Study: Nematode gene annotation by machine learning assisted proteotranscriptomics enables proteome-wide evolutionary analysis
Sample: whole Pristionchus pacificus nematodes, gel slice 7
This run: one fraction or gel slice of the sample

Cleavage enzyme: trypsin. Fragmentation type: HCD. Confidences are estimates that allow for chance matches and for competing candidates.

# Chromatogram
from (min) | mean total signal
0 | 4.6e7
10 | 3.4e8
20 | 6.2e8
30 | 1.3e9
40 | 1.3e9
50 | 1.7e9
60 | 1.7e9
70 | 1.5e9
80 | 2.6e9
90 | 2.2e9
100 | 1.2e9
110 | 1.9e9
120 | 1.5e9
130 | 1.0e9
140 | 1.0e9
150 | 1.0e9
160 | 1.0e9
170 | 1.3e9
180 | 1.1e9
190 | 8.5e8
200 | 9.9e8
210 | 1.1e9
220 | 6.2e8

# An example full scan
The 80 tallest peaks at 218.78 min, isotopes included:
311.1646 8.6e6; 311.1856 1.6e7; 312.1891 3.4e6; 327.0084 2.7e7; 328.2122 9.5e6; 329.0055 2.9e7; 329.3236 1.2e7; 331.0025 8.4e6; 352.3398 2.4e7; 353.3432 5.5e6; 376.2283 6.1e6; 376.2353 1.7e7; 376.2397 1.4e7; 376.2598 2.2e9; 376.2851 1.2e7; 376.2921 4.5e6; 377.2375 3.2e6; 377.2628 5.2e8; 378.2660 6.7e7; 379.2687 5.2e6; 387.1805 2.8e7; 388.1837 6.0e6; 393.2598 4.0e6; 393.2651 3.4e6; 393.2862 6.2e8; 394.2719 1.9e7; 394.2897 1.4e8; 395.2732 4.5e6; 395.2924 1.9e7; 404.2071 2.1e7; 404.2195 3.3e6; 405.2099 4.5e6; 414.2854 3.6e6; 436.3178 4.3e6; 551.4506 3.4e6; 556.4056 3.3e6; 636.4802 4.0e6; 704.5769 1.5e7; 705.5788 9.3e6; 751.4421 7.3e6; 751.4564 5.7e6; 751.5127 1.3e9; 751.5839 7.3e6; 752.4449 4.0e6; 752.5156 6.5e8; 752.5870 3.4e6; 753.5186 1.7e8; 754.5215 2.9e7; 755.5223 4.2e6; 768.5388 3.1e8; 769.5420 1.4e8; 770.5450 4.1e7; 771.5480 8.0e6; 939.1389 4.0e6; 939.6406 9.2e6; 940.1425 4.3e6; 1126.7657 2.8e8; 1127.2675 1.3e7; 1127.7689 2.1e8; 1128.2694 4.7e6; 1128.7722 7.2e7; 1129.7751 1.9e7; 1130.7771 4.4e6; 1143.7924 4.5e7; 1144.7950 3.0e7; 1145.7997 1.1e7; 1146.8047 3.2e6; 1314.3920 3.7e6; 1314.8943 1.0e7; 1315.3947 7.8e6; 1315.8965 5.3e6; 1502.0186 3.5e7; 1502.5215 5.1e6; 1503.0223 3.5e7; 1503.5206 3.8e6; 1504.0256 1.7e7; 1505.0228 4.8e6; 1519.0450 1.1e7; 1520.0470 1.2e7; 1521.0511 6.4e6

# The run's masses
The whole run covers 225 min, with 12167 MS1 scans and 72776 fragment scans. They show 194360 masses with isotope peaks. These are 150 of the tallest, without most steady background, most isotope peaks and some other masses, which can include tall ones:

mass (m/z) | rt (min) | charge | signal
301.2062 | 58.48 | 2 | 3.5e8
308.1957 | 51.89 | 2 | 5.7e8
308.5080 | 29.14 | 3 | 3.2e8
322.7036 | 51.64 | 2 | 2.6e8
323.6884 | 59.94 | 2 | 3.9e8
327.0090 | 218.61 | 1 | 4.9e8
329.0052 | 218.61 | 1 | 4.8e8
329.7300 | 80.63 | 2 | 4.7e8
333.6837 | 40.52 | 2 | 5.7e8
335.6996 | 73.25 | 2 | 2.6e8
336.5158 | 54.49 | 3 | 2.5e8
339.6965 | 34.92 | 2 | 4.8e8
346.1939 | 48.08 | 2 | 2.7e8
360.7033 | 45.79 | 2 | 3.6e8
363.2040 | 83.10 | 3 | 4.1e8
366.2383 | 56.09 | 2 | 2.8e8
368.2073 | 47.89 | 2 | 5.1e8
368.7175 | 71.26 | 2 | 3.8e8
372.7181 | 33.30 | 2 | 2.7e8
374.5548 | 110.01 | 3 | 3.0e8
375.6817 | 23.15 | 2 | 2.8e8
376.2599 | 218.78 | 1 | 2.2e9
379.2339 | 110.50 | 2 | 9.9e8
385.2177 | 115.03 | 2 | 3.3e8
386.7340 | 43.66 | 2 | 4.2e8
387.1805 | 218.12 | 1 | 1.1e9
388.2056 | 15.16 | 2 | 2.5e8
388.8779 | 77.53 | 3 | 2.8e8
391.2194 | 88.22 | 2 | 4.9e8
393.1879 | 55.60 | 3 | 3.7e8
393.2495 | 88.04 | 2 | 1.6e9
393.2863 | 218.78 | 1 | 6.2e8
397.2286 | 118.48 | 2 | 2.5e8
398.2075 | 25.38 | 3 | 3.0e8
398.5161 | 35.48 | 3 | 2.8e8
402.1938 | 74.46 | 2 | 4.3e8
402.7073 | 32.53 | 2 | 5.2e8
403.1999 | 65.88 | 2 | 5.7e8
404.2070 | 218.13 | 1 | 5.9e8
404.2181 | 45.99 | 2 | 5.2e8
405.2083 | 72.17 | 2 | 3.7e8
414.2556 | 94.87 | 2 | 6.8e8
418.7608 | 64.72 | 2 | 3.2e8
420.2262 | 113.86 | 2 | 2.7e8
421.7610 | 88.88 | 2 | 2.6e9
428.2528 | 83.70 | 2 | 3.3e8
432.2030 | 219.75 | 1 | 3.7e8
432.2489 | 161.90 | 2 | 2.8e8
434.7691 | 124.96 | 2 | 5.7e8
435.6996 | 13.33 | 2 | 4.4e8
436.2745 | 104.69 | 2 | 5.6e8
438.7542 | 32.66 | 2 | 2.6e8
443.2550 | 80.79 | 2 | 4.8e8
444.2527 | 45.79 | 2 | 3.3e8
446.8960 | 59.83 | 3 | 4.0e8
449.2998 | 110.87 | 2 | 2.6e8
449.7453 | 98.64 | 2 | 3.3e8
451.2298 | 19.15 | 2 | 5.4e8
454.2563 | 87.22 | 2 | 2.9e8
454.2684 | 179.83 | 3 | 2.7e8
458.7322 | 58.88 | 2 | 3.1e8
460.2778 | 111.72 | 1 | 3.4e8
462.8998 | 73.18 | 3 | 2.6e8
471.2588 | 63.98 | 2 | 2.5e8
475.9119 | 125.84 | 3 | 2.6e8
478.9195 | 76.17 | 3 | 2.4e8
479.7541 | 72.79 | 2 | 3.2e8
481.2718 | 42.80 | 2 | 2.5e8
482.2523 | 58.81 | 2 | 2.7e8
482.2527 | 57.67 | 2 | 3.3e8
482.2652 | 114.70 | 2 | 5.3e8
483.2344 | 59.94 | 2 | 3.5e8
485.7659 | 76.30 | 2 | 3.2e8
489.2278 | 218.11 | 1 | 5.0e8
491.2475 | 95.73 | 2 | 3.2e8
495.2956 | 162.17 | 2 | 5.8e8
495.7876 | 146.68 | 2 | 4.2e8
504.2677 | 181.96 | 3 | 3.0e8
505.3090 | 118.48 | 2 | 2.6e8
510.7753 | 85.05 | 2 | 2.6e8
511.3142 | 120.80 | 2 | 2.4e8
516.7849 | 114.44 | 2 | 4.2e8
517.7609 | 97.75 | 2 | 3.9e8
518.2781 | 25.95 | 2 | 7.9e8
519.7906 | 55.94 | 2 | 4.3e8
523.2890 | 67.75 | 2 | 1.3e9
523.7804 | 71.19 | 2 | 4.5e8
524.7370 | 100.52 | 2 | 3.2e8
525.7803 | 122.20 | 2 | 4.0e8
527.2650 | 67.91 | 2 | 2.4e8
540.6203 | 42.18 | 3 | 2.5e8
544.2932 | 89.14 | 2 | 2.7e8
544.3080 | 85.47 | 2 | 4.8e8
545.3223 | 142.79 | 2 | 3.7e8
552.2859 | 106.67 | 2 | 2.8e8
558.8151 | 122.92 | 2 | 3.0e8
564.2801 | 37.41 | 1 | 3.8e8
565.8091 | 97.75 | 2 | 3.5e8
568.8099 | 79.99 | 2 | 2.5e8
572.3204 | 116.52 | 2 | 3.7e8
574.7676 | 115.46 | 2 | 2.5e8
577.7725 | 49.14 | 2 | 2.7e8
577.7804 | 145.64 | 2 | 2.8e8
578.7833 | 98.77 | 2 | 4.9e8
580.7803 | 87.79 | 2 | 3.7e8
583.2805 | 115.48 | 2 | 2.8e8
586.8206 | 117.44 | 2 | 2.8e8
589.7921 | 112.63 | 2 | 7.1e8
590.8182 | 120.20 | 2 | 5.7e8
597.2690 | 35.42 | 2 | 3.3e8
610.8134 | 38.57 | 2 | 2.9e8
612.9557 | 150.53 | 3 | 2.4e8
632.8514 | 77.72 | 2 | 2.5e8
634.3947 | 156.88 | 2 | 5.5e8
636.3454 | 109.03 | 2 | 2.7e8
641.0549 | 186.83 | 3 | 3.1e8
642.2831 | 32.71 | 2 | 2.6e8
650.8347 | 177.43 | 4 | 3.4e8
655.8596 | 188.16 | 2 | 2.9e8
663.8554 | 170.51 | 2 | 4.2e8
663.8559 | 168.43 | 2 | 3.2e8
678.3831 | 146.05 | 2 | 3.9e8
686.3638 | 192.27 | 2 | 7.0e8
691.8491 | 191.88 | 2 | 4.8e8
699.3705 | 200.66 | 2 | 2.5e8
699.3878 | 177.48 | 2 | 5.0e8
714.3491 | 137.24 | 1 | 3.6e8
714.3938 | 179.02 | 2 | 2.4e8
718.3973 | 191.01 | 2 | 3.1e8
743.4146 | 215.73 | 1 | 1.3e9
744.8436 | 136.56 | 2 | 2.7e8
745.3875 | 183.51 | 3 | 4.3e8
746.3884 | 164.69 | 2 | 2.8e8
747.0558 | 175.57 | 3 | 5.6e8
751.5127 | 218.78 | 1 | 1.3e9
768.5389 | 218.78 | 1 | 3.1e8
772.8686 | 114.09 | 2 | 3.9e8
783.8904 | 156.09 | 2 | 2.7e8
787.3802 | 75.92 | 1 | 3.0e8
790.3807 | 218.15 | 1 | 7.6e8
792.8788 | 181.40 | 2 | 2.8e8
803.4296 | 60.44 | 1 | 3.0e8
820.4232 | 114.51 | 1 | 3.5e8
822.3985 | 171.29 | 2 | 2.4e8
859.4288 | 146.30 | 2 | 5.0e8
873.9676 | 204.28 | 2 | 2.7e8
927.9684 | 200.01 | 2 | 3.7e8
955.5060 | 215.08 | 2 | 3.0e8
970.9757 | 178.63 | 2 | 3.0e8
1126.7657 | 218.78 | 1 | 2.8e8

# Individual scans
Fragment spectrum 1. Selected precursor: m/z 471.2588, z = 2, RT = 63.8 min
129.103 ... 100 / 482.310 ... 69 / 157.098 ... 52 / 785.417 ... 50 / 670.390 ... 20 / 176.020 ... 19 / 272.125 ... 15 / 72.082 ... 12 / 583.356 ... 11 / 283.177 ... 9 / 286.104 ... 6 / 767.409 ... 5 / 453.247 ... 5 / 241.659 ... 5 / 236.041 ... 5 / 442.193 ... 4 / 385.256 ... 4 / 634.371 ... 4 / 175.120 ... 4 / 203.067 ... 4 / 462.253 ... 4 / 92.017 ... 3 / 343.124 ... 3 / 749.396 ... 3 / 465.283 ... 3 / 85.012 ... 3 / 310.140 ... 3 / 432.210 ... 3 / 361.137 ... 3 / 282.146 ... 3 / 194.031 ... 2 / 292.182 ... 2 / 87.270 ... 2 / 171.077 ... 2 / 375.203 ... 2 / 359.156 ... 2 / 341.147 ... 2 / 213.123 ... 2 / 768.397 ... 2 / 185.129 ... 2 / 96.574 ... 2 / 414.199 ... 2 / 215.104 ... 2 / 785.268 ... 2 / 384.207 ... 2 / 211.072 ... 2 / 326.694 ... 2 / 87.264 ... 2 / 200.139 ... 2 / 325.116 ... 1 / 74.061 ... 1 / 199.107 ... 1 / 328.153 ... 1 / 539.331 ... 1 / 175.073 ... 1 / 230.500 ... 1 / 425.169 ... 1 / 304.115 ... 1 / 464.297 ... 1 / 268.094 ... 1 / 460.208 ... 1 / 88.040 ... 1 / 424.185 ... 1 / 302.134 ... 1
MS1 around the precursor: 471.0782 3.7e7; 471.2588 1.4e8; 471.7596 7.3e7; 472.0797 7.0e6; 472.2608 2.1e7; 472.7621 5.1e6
Sequence: GVDSTPPLR 0.99
From: Cytochrome c oxidase polypeptide VIIc (CELE_F29B9.11, Q9GYI1, Caenorhabditis elegans)
Annotation: y1 = 175.120, y3 = 385.256, y4 = 482.310, y4++ = 241.659, y5 = 583.356, y5++ = 292.182, y6 = 670.390, y7 = 785.417, b2 = 157.098, b3 = 272.125, b4 = 359.156, b5 = 460.208, y4-H2O = 464.297, y4-NH3 = 465.283, y5-H2O++ = 283.177, y6-H2O++ = 326.694, y7-NH3 = 768.397, y7-H2O++ = 384.207, b4-H2O = 341.147, b5-H2O = 442.193, a2 = 129.103, a5 = 432.210, precursor-H2O++ = 462.253, internal DS-CO = 175.073, internal TP = 199.107, internal DS = 203.067, internal VD = 215.104, internal DST-H2O = 286.104, internal VDS = 302.134, internal DST = 304.115, Imm-V = 72.082, Imm-T = 74.061, Imm-D = 88.040

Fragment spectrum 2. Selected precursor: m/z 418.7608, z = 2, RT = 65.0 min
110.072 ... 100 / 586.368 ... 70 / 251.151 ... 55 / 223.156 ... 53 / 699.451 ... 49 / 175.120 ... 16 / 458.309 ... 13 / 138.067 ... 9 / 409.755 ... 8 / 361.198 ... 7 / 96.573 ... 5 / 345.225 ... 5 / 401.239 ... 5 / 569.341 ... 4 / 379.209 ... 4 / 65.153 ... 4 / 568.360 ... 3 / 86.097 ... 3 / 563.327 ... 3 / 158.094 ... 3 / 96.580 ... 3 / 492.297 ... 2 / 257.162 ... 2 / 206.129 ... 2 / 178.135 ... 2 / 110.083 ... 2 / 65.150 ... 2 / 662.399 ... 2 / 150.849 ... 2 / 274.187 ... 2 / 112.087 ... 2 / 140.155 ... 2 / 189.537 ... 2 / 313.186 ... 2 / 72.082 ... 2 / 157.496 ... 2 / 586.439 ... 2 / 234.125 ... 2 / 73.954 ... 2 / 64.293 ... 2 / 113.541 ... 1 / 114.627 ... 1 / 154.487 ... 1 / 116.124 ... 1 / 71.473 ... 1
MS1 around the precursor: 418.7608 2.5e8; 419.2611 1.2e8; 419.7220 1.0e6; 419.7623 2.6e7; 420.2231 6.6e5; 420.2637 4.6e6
Sequence: HLQLAVR 0.99
From: Histone H2A (his-3, P09588, Caenorhabditis elegans)
Annotation: y1 = 175.120, y2 = 274.187, y3 = 345.225, y4 = 458.309, y5 = 586.368, y6 = 699.451, b2 = 251.151, b3 = 379.209, b4 = 492.297, b5 = 563.327, b6 = 662.399, y1-NH3 = 158.094, y2-NH3 = 257.162, y5-NH3 = 569.341, b3-H2O = 361.198, a2 = 223.156, precursor-H2O++ = 409.755, internal QLA = 313.186, Imm-V = 72.082, Imm-L/I = 86.097, Imm-H = 110.072, Imm-R-NH3 = 112.087

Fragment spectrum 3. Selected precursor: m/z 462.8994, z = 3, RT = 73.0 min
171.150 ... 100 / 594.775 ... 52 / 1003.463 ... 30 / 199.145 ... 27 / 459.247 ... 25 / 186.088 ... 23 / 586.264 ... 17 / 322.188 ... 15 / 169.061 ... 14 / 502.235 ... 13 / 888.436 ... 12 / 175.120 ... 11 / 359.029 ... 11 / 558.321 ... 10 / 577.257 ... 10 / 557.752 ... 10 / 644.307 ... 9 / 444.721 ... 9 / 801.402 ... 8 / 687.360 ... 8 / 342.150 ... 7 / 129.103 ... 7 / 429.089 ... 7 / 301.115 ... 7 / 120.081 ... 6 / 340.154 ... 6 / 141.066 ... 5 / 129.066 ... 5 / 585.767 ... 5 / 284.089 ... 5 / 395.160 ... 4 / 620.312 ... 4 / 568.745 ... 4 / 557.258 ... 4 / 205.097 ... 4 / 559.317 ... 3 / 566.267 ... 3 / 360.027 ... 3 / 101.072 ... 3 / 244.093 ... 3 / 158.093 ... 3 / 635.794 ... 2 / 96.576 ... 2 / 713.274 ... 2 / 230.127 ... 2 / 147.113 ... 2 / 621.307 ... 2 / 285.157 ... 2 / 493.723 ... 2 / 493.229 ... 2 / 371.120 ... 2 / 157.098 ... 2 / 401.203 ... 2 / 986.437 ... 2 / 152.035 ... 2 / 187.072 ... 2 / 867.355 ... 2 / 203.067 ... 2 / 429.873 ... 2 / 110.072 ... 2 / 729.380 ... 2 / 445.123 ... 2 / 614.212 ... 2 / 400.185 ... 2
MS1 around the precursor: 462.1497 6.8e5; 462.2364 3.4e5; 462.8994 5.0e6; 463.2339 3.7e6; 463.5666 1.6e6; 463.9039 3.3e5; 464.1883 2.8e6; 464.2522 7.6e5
Sequence: VVGQDSNEVHFR 0.99
From: Small ubiquitin-related modifier (smo-1, P55853, Caenorhabditis elegans)
Annotation: y1 = 175.120, y2 = 322.188, y3 = 459.247, y3++ = 230.127, y4 = 558.321, y5 = 687.360, y6 = 801.402, y6++ = 401.203, y7 = 888.436, y7++ = 444.721, y8 = 1003.463, y8++ = 502.235, y9++ = 566.267, y10++ = 594.775, y11++ = 644.307, y11+++ = 429.873, b2 = 199.145, y1-NH3 = 158.093, y8-NH3 = 986.437, y8-H2O++ = 493.229, y8-NH3++ = 493.723, y9-H2O++ = 557.258, y9-NH3++ = 557.752, y10-H2O++ = 585.767, y10-NH3++ = 586.264, y11-NH3++ = 635.794, a2 = 171.150, internal VG-CO = 129.103, internal VG = 157.098, internal GQ = 186.088, internal DS = 203.067, internal QD = 244.093, internal VGQ = 285.157, internal GQD = 301.115, internal VGQD = 400.185, Imm-Q = 101.072, Imm-H = 110.072, Imm-F = 120.081

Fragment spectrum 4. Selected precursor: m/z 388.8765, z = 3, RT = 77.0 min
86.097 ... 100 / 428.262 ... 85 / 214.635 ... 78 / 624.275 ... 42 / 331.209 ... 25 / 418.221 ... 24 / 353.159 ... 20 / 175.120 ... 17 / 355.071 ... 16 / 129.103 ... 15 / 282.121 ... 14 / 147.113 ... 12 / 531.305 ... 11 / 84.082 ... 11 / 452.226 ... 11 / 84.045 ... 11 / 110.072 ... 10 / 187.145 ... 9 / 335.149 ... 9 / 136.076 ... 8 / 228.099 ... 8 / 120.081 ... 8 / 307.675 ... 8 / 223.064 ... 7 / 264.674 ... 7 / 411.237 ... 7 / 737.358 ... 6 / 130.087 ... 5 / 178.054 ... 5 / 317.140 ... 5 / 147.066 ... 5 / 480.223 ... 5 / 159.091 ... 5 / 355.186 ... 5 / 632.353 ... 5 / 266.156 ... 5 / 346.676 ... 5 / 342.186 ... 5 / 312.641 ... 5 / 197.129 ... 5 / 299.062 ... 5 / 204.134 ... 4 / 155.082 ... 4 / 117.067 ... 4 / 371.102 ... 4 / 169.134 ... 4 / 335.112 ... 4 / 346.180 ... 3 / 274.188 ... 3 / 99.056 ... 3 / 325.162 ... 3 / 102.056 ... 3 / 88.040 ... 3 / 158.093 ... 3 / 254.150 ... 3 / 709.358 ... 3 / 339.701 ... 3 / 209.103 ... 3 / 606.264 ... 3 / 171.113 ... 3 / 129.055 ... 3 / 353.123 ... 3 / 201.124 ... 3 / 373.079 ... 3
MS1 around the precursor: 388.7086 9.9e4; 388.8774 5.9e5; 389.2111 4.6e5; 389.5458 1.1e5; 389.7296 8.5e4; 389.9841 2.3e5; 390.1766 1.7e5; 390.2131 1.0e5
Sequence: SGHAVGDIPGVR 0.99
From: Small ribosomal subunit protein uS12 (rps-23, Q19877, Caenorhabditis elegans)
Annotation: y1 = 175.120, y2 = 274.188, y3 = 331.209, y4 = 428.262, y4++ = 214.635, b3 = 282.121, b4 = 353.159, b5 = 452.226, b7 = 624.275, b7++ = 312.641, b8 = 737.358, y1-NH3 = 158.093, y4-NH3 = 411.237, b4-H2O = 335.149, b7-H2O = 606.264, a2 = 117.067, a4 = 325.162, internal PG = 155.082, internal AV = 171.113, internal HA = 209.103, internal PGV = 254.150, Imm-L/I = 86.097, Imm-D = 88.040, Imm-H = 110.072

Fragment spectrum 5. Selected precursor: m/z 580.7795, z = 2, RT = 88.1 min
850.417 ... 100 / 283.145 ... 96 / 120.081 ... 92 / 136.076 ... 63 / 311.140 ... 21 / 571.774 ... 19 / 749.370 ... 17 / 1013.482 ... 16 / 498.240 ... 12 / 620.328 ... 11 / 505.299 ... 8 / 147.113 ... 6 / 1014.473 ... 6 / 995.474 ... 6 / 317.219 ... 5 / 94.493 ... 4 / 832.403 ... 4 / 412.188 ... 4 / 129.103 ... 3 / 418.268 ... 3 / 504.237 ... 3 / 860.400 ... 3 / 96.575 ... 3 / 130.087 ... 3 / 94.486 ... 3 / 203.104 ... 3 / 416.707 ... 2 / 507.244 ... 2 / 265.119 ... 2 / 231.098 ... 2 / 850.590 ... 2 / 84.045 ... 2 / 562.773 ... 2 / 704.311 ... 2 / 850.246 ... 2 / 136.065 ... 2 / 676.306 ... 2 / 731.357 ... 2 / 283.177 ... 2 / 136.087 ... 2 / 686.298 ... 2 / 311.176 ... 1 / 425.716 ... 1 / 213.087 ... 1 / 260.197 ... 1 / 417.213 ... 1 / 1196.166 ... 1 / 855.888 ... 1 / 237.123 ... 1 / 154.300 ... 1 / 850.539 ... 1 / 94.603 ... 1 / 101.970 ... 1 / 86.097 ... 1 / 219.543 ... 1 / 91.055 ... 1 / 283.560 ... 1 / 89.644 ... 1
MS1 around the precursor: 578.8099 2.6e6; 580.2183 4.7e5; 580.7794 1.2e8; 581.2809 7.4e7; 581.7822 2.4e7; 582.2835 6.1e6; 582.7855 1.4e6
Sequence: FYTEDSTGLK 0.99
From: Protein transport protein Sec61 subunit beta (sec-61.b, Q95XS2, Caenorhabditis elegans)
Annotation: y1 = 147.113, y2 = 260.197, y3 = 317.219, y4 = 418.268, y5 = 505.299, y6 = 620.328, y7 = 749.370, y8 = 850.417, y8++ = 425.716, y9 = 1013.482, y9++ = 507.244, b2 = 311.140, b3 = 412.188, y1-H2O = 129.103, y1-NH3 = 130.087, y7-H2O = 731.357, y8-H2O = 832.403, y8-H2O++ = 416.707, y9-H2O = 995.474, y9-H2O++ = 498.240, a2 = 283.145, precursor-H2O++ = 571.774, internal TE-CO = 203.104, internal TE-H2O = 213.087, internal TE = 231.098, internal YT-CO = 237.123, internal YT = 265.119, Imm-E-H2O = 84.045, Imm-L/I = 86.097, Imm-F = 120.081, Imm-Y = 136.076

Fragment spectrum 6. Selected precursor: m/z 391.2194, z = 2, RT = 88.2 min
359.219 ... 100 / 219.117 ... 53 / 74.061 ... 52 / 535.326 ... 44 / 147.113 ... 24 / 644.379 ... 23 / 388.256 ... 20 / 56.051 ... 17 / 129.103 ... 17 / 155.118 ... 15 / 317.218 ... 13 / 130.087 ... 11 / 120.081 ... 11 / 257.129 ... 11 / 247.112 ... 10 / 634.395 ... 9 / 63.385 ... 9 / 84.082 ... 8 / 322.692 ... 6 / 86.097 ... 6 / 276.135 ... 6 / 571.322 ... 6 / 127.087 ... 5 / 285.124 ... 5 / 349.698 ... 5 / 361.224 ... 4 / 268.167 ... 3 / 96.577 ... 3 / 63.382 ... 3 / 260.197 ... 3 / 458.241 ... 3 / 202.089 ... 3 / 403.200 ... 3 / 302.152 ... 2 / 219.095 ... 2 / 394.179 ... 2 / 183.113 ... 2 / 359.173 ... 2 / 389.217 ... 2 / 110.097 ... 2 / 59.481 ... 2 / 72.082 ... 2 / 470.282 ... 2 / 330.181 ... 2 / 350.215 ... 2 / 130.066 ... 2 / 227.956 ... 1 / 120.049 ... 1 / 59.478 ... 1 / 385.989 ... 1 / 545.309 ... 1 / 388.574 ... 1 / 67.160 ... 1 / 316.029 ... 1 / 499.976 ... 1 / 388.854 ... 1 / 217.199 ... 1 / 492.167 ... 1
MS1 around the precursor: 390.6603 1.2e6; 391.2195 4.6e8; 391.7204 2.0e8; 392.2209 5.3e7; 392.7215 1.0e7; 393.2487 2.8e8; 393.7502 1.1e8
Sequence: M(ox)VFAGLK 0.99
From: Probable cytochrome c 2.2 (cyc-2.2, Q23240, Caenorhabditis elegans) (or a close relative)
Annotation: y1 = 147.113, y2 = 260.197, y3 = 317.218, y4 = 388.256, y5 = 535.326, y5++ = 268.167, y6 = 634.395, b2 = 247.112, b3 = 394.179, y1-H2O = 129.103, y1-NH3 = 130.087, b2-CH4SO = 183.113, b3-CH4SO = 330.181, b5-CH4SO = 458.241, b6-CH4SO = 571.322, a1 = 120.049, a2 = 219.117, precursor-CH4SO++ = 359.219, internal FAG = 276.135, internal FAGL = 389.217, Imm-V = 72.082, Imm-K-NH3 = 84.082, Imm-L/I = 86.097, Imm-F = 120.081

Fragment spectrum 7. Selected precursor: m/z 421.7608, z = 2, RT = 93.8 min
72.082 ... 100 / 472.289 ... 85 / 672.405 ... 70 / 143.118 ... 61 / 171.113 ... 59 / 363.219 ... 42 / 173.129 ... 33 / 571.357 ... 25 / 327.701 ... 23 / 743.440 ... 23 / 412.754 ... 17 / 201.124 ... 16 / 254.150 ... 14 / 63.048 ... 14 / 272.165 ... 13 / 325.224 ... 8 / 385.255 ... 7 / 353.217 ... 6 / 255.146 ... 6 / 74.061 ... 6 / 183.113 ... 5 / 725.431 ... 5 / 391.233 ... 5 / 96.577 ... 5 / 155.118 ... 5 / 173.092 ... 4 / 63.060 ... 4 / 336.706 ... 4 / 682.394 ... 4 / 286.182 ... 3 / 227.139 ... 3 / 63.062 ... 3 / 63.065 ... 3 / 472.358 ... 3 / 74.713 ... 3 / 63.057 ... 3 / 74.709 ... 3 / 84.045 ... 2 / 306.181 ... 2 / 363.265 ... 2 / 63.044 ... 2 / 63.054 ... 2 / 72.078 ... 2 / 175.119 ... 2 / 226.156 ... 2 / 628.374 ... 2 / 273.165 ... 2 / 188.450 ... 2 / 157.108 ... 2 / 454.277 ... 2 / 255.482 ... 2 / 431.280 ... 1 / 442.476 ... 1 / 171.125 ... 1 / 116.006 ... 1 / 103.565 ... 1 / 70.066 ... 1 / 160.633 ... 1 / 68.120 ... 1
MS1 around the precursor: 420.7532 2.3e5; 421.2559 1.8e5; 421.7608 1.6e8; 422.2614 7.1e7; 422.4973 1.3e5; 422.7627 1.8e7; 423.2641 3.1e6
Sequence: VATVSLPR 0.98
From: Trypsin (P00761, Sus scrofa), a common contaminant
Annotation: y1 = 175.119, y3 = 385.255, y4 = 472.289, y5 = 571.357, y5++ = 286.182, y6 = 672.405, y6++ = 336.706, y7 = 743.440, b2 = 171.113, y1-H2O = 157.108, y2-NH3 = 255.146, y4-H2O = 454.277, y6-H2O++ = 327.701, y7-H2O = 725.431, y7-H2O++ = 363.219, b3-H2O = 254.150, b4-H2O = 353.217, a2 = 143.118, precursor-H2O++ = 412.754, internal AT = 173.092, internal TV-CO = 173.129, internal TV-H2O = 183.113, internal TV = 201.124, Imm-P = 70.066, Imm-V = 72.082, Imm-T = 74.061

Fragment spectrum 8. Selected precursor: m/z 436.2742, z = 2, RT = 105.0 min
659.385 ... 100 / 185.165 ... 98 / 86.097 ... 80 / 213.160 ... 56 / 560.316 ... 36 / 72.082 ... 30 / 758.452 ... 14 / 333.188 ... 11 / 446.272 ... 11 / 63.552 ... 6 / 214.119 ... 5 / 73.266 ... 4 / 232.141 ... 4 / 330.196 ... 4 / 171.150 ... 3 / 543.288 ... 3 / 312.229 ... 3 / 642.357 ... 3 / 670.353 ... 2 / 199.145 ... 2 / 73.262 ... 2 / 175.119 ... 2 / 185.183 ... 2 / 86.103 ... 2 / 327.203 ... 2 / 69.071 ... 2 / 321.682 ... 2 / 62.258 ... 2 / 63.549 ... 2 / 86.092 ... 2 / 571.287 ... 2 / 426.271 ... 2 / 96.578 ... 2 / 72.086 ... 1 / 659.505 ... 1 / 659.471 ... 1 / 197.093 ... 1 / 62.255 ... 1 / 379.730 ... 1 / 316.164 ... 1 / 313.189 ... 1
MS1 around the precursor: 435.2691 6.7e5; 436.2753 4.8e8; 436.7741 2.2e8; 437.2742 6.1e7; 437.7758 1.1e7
Sequence: IVVNLTGR 0.99
From: Ribosomal Protein, Small subunit (rps-15a, O17218, Caenorhabditis elegans)
Annotation: y1 = 175.119, y2 = 232.141, y3 = 333.188, y4 = 446.272, y5 = 560.316, y6 = 659.385, y6++ = 330.196, y7 = 758.452, y7++ = 379.730, b2 = 213.160, b3 = 312.229, b4 = 426.271, y3-NH3 = 316.164, y5-NH3 = 543.288, y6-NH3 = 642.357, y6-NH3++ = 321.682, a2 = 185.165, internal VV-CO = 171.150, internal VV = 199.145, internal VN = 214.119, internal VVN = 313.189, internal VNL = 327.203, Imm-V = 72.082, Imm-L/I = 86.097

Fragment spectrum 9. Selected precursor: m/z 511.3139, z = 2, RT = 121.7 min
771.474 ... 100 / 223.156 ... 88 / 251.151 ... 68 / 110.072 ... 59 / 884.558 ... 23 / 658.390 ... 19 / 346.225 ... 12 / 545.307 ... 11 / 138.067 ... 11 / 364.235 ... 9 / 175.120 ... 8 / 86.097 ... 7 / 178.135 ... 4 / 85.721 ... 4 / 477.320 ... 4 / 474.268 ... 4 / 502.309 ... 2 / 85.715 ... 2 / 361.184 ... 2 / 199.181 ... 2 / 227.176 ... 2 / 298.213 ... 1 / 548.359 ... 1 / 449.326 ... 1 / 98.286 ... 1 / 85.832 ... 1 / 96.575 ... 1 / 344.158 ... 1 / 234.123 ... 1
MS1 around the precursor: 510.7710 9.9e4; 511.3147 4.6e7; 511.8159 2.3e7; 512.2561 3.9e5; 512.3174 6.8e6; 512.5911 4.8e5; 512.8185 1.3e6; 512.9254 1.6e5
Sequence: HILLALGER 0.99
From: Myosin, essential light chain (mlc-3, P53014, Caenorhabditis elegans)
Annotation: y1 = 175.120, y3 = 361.184, y4 = 474.268, y5 = 545.307, y6 = 658.390, y7 = 771.474, y8 = 884.558, b2 = 251.151, b3 = 364.235, b4 = 477.320, b5 = 548.359, y3-NH3 = 344.158, b3-H2O = 346.225, a2 = 223.156, a4 = 449.326, precursor-H2O++ = 502.309, internal IL-CO = 199.181, internal IL = 227.176, internal LLA = 298.213, Imm-L/I = 86.097, Imm-H = 110.072

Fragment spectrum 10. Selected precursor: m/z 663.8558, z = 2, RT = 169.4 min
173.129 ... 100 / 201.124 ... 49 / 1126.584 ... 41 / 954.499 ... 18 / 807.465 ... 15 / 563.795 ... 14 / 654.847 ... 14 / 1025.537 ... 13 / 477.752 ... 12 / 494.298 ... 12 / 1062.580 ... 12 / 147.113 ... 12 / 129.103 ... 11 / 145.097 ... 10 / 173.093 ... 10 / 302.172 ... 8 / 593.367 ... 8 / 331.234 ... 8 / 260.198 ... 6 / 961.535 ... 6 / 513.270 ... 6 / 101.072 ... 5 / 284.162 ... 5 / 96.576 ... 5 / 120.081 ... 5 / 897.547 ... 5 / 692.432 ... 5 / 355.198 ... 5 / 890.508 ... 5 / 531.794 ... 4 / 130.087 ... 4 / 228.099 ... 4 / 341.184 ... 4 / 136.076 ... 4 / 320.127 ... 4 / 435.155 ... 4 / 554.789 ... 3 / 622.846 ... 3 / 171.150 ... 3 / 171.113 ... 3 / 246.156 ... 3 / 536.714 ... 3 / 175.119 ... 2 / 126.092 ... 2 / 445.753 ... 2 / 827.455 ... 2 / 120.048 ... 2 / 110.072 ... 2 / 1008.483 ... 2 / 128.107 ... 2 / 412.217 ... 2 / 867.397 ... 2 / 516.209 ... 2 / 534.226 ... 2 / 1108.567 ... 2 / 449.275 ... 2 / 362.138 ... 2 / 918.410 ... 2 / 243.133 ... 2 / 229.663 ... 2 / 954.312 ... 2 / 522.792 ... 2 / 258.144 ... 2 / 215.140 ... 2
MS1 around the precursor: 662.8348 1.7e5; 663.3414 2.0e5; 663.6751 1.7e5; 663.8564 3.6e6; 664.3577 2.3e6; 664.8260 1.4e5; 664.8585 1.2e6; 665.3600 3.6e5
Sequence: TVTAM(ox)DVVYALK 0.99
From: Histone H4 (his-1, P62784, Caenorhabditis elegans)
Annotation: y1 = 147.113, y2 = 260.198, y3 = 331.234, y4 = 494.298, y5 = 593.367, y6 = 692.432, y7 = 807.465, y8 = 954.499, y8++ = 477.752, y9 = 1025.537, y9++ = 513.270, y10 = 1126.584, y10++ = 563.795, b2 = 201.124, b3 = 302.172, y1-H2O = 129.103, y1-NH3 = 130.087, y8-CH4SO++ = 445.753, y9-CH4SO = 961.535, y10-CH4SO = 1062.580, y10-H2O = 1108.567, y10-CH4SO++ = 531.794, y10-H2O++ = 554.789, b3-H2O = 284.162, b4-H2O = 355.198, a2 = 173.129, precursor-H2O++ = 654.847, internal TA-CO = 145.097, internal TA = 173.093, internal TAM(ox) = 320.127, internal M(ox)DV = 362.138, internal TAM(ox)D = 435.155, Imm-Y = 136.076

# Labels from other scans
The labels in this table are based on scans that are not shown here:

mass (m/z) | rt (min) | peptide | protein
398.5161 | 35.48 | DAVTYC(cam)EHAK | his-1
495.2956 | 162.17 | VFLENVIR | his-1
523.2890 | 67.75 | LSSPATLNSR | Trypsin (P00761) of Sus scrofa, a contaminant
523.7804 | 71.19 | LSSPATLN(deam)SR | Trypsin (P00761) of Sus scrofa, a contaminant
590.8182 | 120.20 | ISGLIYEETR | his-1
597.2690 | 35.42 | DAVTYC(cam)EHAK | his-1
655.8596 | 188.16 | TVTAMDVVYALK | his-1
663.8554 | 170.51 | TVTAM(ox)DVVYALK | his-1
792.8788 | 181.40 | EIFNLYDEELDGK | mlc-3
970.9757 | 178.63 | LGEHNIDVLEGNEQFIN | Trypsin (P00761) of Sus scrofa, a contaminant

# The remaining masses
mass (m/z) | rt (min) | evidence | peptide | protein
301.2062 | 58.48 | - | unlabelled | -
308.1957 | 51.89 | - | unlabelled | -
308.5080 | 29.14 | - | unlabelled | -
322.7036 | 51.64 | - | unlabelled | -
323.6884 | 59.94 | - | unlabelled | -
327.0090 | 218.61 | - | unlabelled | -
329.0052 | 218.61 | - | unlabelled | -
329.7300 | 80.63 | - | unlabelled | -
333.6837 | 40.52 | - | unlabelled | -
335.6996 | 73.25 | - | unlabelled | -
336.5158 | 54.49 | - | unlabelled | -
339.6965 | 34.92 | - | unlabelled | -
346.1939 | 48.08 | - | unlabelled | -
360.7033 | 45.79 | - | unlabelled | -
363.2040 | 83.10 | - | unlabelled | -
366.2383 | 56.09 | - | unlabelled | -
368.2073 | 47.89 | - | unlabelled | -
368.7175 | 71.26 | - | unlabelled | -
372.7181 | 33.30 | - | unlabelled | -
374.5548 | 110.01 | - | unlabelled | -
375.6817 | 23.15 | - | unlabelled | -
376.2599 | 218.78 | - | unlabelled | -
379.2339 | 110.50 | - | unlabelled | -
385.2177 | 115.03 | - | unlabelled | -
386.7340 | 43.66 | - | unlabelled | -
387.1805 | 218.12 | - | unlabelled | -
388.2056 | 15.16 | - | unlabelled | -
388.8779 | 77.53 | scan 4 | SGHAVGDIPGVR | rps-23
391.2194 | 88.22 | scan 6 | M(ox)VFAGLK | cyc-2.2 (or a close relative)
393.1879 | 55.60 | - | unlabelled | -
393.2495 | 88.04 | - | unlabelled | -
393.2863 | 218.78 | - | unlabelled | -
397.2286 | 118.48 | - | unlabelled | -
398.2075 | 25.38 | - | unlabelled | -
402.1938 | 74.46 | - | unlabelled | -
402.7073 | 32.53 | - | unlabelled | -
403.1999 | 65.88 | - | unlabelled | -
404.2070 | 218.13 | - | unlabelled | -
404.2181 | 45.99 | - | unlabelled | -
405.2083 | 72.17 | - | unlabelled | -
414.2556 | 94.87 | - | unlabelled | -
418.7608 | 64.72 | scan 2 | HLQLAVR | his-3
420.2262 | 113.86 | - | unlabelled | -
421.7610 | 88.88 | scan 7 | VATVSLPR | Trypsin (P00761) of Sus scrofa, a contaminant
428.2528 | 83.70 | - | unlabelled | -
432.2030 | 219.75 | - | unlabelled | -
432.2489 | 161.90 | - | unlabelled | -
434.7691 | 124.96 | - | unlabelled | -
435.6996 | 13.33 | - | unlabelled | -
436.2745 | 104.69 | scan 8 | IVVNLTGR | rps-15a
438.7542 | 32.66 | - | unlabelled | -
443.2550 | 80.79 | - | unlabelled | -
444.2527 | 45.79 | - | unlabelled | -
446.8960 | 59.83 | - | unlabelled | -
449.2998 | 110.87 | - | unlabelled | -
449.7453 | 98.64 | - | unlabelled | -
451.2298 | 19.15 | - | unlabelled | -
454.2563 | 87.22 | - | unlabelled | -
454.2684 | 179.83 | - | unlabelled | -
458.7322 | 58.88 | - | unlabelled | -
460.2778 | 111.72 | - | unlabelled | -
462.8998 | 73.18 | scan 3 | VVGQDSNEVHFR | smo-1
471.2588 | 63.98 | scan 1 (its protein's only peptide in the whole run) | GVDSTPPLR | Cytochrome c oxidase polypeptide VIIc (Q9GYI1) (rests on one peptide)
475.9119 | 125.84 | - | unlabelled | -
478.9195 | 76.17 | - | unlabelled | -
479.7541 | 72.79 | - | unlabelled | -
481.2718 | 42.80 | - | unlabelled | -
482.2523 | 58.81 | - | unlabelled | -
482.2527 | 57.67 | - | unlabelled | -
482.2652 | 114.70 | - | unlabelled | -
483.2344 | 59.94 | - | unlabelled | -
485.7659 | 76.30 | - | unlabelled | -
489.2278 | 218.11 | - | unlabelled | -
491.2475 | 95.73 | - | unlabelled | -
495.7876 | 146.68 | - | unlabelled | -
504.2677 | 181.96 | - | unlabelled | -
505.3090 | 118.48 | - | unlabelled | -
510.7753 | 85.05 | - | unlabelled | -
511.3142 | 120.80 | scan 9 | HILLALGER | mlc-3
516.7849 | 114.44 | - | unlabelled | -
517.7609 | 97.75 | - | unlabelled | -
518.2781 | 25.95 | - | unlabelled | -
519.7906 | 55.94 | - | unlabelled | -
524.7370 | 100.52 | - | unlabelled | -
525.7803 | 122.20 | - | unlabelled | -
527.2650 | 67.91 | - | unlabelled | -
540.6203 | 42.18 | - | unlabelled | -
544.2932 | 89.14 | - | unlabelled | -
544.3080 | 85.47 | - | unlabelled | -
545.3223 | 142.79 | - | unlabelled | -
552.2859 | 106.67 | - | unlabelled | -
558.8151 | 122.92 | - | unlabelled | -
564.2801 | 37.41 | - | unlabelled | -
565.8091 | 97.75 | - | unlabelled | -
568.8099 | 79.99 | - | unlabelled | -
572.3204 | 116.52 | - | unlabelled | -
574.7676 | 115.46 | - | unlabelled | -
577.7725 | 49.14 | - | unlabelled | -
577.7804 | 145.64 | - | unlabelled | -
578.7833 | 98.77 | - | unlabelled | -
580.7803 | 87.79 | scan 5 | FYTEDSTGLK | sec-61.b
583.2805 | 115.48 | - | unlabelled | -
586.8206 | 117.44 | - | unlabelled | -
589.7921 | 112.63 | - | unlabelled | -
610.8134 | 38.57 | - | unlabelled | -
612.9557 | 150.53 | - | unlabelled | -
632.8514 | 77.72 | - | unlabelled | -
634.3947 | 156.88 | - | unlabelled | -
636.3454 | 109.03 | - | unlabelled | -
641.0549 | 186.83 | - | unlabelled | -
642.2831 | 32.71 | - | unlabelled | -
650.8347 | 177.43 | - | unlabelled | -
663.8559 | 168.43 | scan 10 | TVTAM(ox)DVVYALK | his-1
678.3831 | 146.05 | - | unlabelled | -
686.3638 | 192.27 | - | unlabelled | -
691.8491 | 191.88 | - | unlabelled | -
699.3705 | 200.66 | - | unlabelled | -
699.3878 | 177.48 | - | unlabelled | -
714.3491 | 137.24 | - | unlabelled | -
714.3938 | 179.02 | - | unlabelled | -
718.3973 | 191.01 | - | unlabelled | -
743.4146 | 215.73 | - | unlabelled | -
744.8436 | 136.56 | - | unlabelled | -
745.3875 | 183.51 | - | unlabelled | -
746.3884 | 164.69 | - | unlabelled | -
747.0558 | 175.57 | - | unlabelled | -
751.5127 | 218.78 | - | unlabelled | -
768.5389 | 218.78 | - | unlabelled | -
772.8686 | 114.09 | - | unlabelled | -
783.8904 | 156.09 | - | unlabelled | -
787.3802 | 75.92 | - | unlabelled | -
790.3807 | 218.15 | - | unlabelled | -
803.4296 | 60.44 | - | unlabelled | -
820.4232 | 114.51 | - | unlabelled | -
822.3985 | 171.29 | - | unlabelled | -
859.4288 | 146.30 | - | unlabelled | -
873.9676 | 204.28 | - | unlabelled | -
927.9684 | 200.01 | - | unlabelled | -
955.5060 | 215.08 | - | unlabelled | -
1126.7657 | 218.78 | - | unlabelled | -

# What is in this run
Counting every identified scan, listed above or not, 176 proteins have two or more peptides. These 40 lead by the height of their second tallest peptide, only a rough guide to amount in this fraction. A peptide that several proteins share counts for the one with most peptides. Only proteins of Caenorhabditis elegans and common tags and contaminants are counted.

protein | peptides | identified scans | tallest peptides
Trypsin (P00761, Sus scrofa), a common contaminant | 21 | 96 | 2.6e9 1.3e9 3.0e8
Histone H4 (his-1, P62784, Caenorhabditis elegans) | 15 | 146 | 5.8e8 5.7e8 4.2e8
Ribosomal Protein, Small subunit (rps-15a, O17218, Caenorhabditis elegans) | 4 | 56 | 5.6e8 3.7e8 2.1e8
Histone H2A (his-3, P09588, Caenorhabditis elegans) | 8 | 22 | 4.4e8 3.2e8 8.6e6
Large ribosomal subunit protein uL14 (rpl-23, P48158, Caenorhabditis elegans) | 11 | 57 | 4.0e8 2.7e8 1.0e8
Myosin, essential light chain (mlc-3, P53014, Caenorhabditis elegans) | 4 | 33 | 2.8e8 2.4e8 9.6e7
10 kDa heat shock protein, mitochondrial (CELE_Y22D7AL.10, Q965Q1, Caenorhabditis elegans) | 3 | 8 | 3.6e8 2.1e8 3.3e7
Small ribosomal subunit protein uS12 (rps-23, Q19877, Caenorhabditis elegans) | 4 | 15 | 2.8e8 1.9e8 4.6e6
Elongation factor 1-alpha (eef-1A.1, P53013, Caenorhabditis elegans) | 14 | 30 | 3.7e8 1.6e8 8.3e7
Probable histone H2B 3 (his-41, Q27484, Caenorhabditis elegans) (or a close relative) | 7 | 21 | 1.7e8 1.0e8 3.6e7
Histone H3 (his-2, P08898, Caenorhabditis elegans) | 6 | 10 | 1.2e8 8.4e7 3.7e7
Probable V-type proton ATPase subunit F (vha-9, Q23680, Caenorhabditis elegans) | 7 | 18 | 1.8e8 8.3e7 3.3e7
Large ribosomal subunit protein eL30 (rpl-30, Q9XWS4, Caenorhabditis elegans) | 4 | 49 | 1.0e8 8.1e7 9.5e6
Uncharacterized protein T27F2.1 (T27F2.1, Q22836, Caenorhabditis elegans) | 3 | 5 | 2.2e8 6.7e7 1.2e6
Probable cytochrome c 2.2 (cyc-2.2, Q23240, Caenorhabditis elegans) (or a close relative) | 2 | 11 | 4.9e8 6.1e7
COX5B-domain-containing protein (cox-5b, P90849, Caenorhabditis elegans) | 3 | 8 | 7.0e7 5.4e7 1.7e6
Small ribosomal subunit protein eS27 (rps-27, Q9TXP0, Caenorhabditis elegans) | 3 | 31 | 2.0e8 4.8e7 0
Small ribosomal subunit protein uS11 (rps-14, P48150, Caenorhabditis elegans) | 7 | 17 | 7.8e7 4.2e7 2.8e7
ADP/ATP translocase (ant-1.4, G5EFU2, Caenorhabditis elegans) | 11 | 14 | 2.5e8 4.1e7 2.6e7
Phosphate carrier protein, mitochondrial (F01G4.6, P40614, Caenorhabditis elegans) | 7 | 17 | 5.1e7 4.0e7 3.5e7
Protein cornichon homolog 1 (cni-1, Q22361, Caenorhabditis elegans) | 5 | 7 | 4.4e7 4.0e7 4.3e6
Small ribosomal subunit protein uS19 (rps-15, Q9XVP0, Caenorhabditis elegans) | 9 | 12 | 4.9e7 3.8e7 4.4e6
HMG box domain-containing protein (hmg-1.1, G5EFV4, Caenorhabditis elegans) | 3 | 14 | 6.4e7 3.6e7 2.0e7
EF-hand domain-containing protein (pat-10, G5EF37, Caenorhabditis elegans) | 4 | 4 | 3.8e7 3.5e7 5.9e6
Cytochrome b-c1 complex subunit 8 (CELE_R07E4.3, Q21817, Caenorhabditis elegans) | 4 | 8 | 8.0e7 3.0e7 9.7e6
Small ribosomal subunit protein eS19 (rps-19, O18650, Caenorhabditis elegans) | 2 | 5 | 6.1e7 2.9e7
Actin-2 (act-2, P10984, Caenorhabditis elegans) | 24 | 34 | 4.8e7 2.7e7 6.5e6
Probable small nuclear ribonucleoprotein G (snr-7, Q9N4G9, Caenorhabditis elegans) | 3 | 10 | 7.0e7 2.7e7 2.7e6
ATP synthase subunit alpha, mitochondrial (atp-1, Q9XXK1, Caenorhabditis elegans) | 7 | 9 | 3.1e7 2.7e7 1.9e7
Cysteine-rich protein 1 (mlp-1, Q9GP96, Caenorhabditis elegans) | 3 | 6 | 2.7e7 2.6e7 4.0e5
Ubiquitin-ribosomal protein eL40 fusion protein (ubq-2, P49632, Caenorhabditis elegans) (or a close relative) | 5 | 30 | 8.4e7 2.4e7 4.9e6
Probable coatomer subunit delta (copd-1, Q09236, Caenorhabditis elegans) | 3 | 6 | 3.2e7 2.3e7 7.9e5
Keratin, type II cytoskeletal 1 (KRT1, P04264, Homo sapiens), a common contaminant | 30 | 52 | 2.8e7 2.1e7 2.1e7
Dynein light chain 1, cytoplasmic (dlc-1, Q22799, Caenorhabditis elegans) | 8 | 19 | 6.3e7 2.0e7 1.0e7
Small ribosomal subunit protein uS14 (rps-29, P90983, Caenorhabditis elegans) | 3 | 7 | 9.0e7 2.0e7 1.5e7
DNA-directed RNA polymerases I, II, and III subunit RPABC5 (rpb-10, Q9GR61, Caenorhabditis elegans) | 3 | 11 | 2.6e7 1.9e7 5.9e5
Calponin-like protein OV9M (clik-1, Q23050, Caenorhabditis elegans) | 4 | 7 | 2.1e7 1.8e7 1.0e7
Nucleoside diphosphate kinase (ndk-1, Q93576, Caenorhabditis elegans) | 3 | 5 | 4.2e7 1.7e7 2.0e6
Small ribosomal subunit protein uS7 (rps-5, P49041, Caenorhabditis elegans) | 7 | 15 | 3.7e7 1.6e7 1.6e7
Synaptobrevin-1 (snb-1, O02495, Caenorhabditis elegans) | 4 | 18 | 2.3e8 1.5e7 4.8e6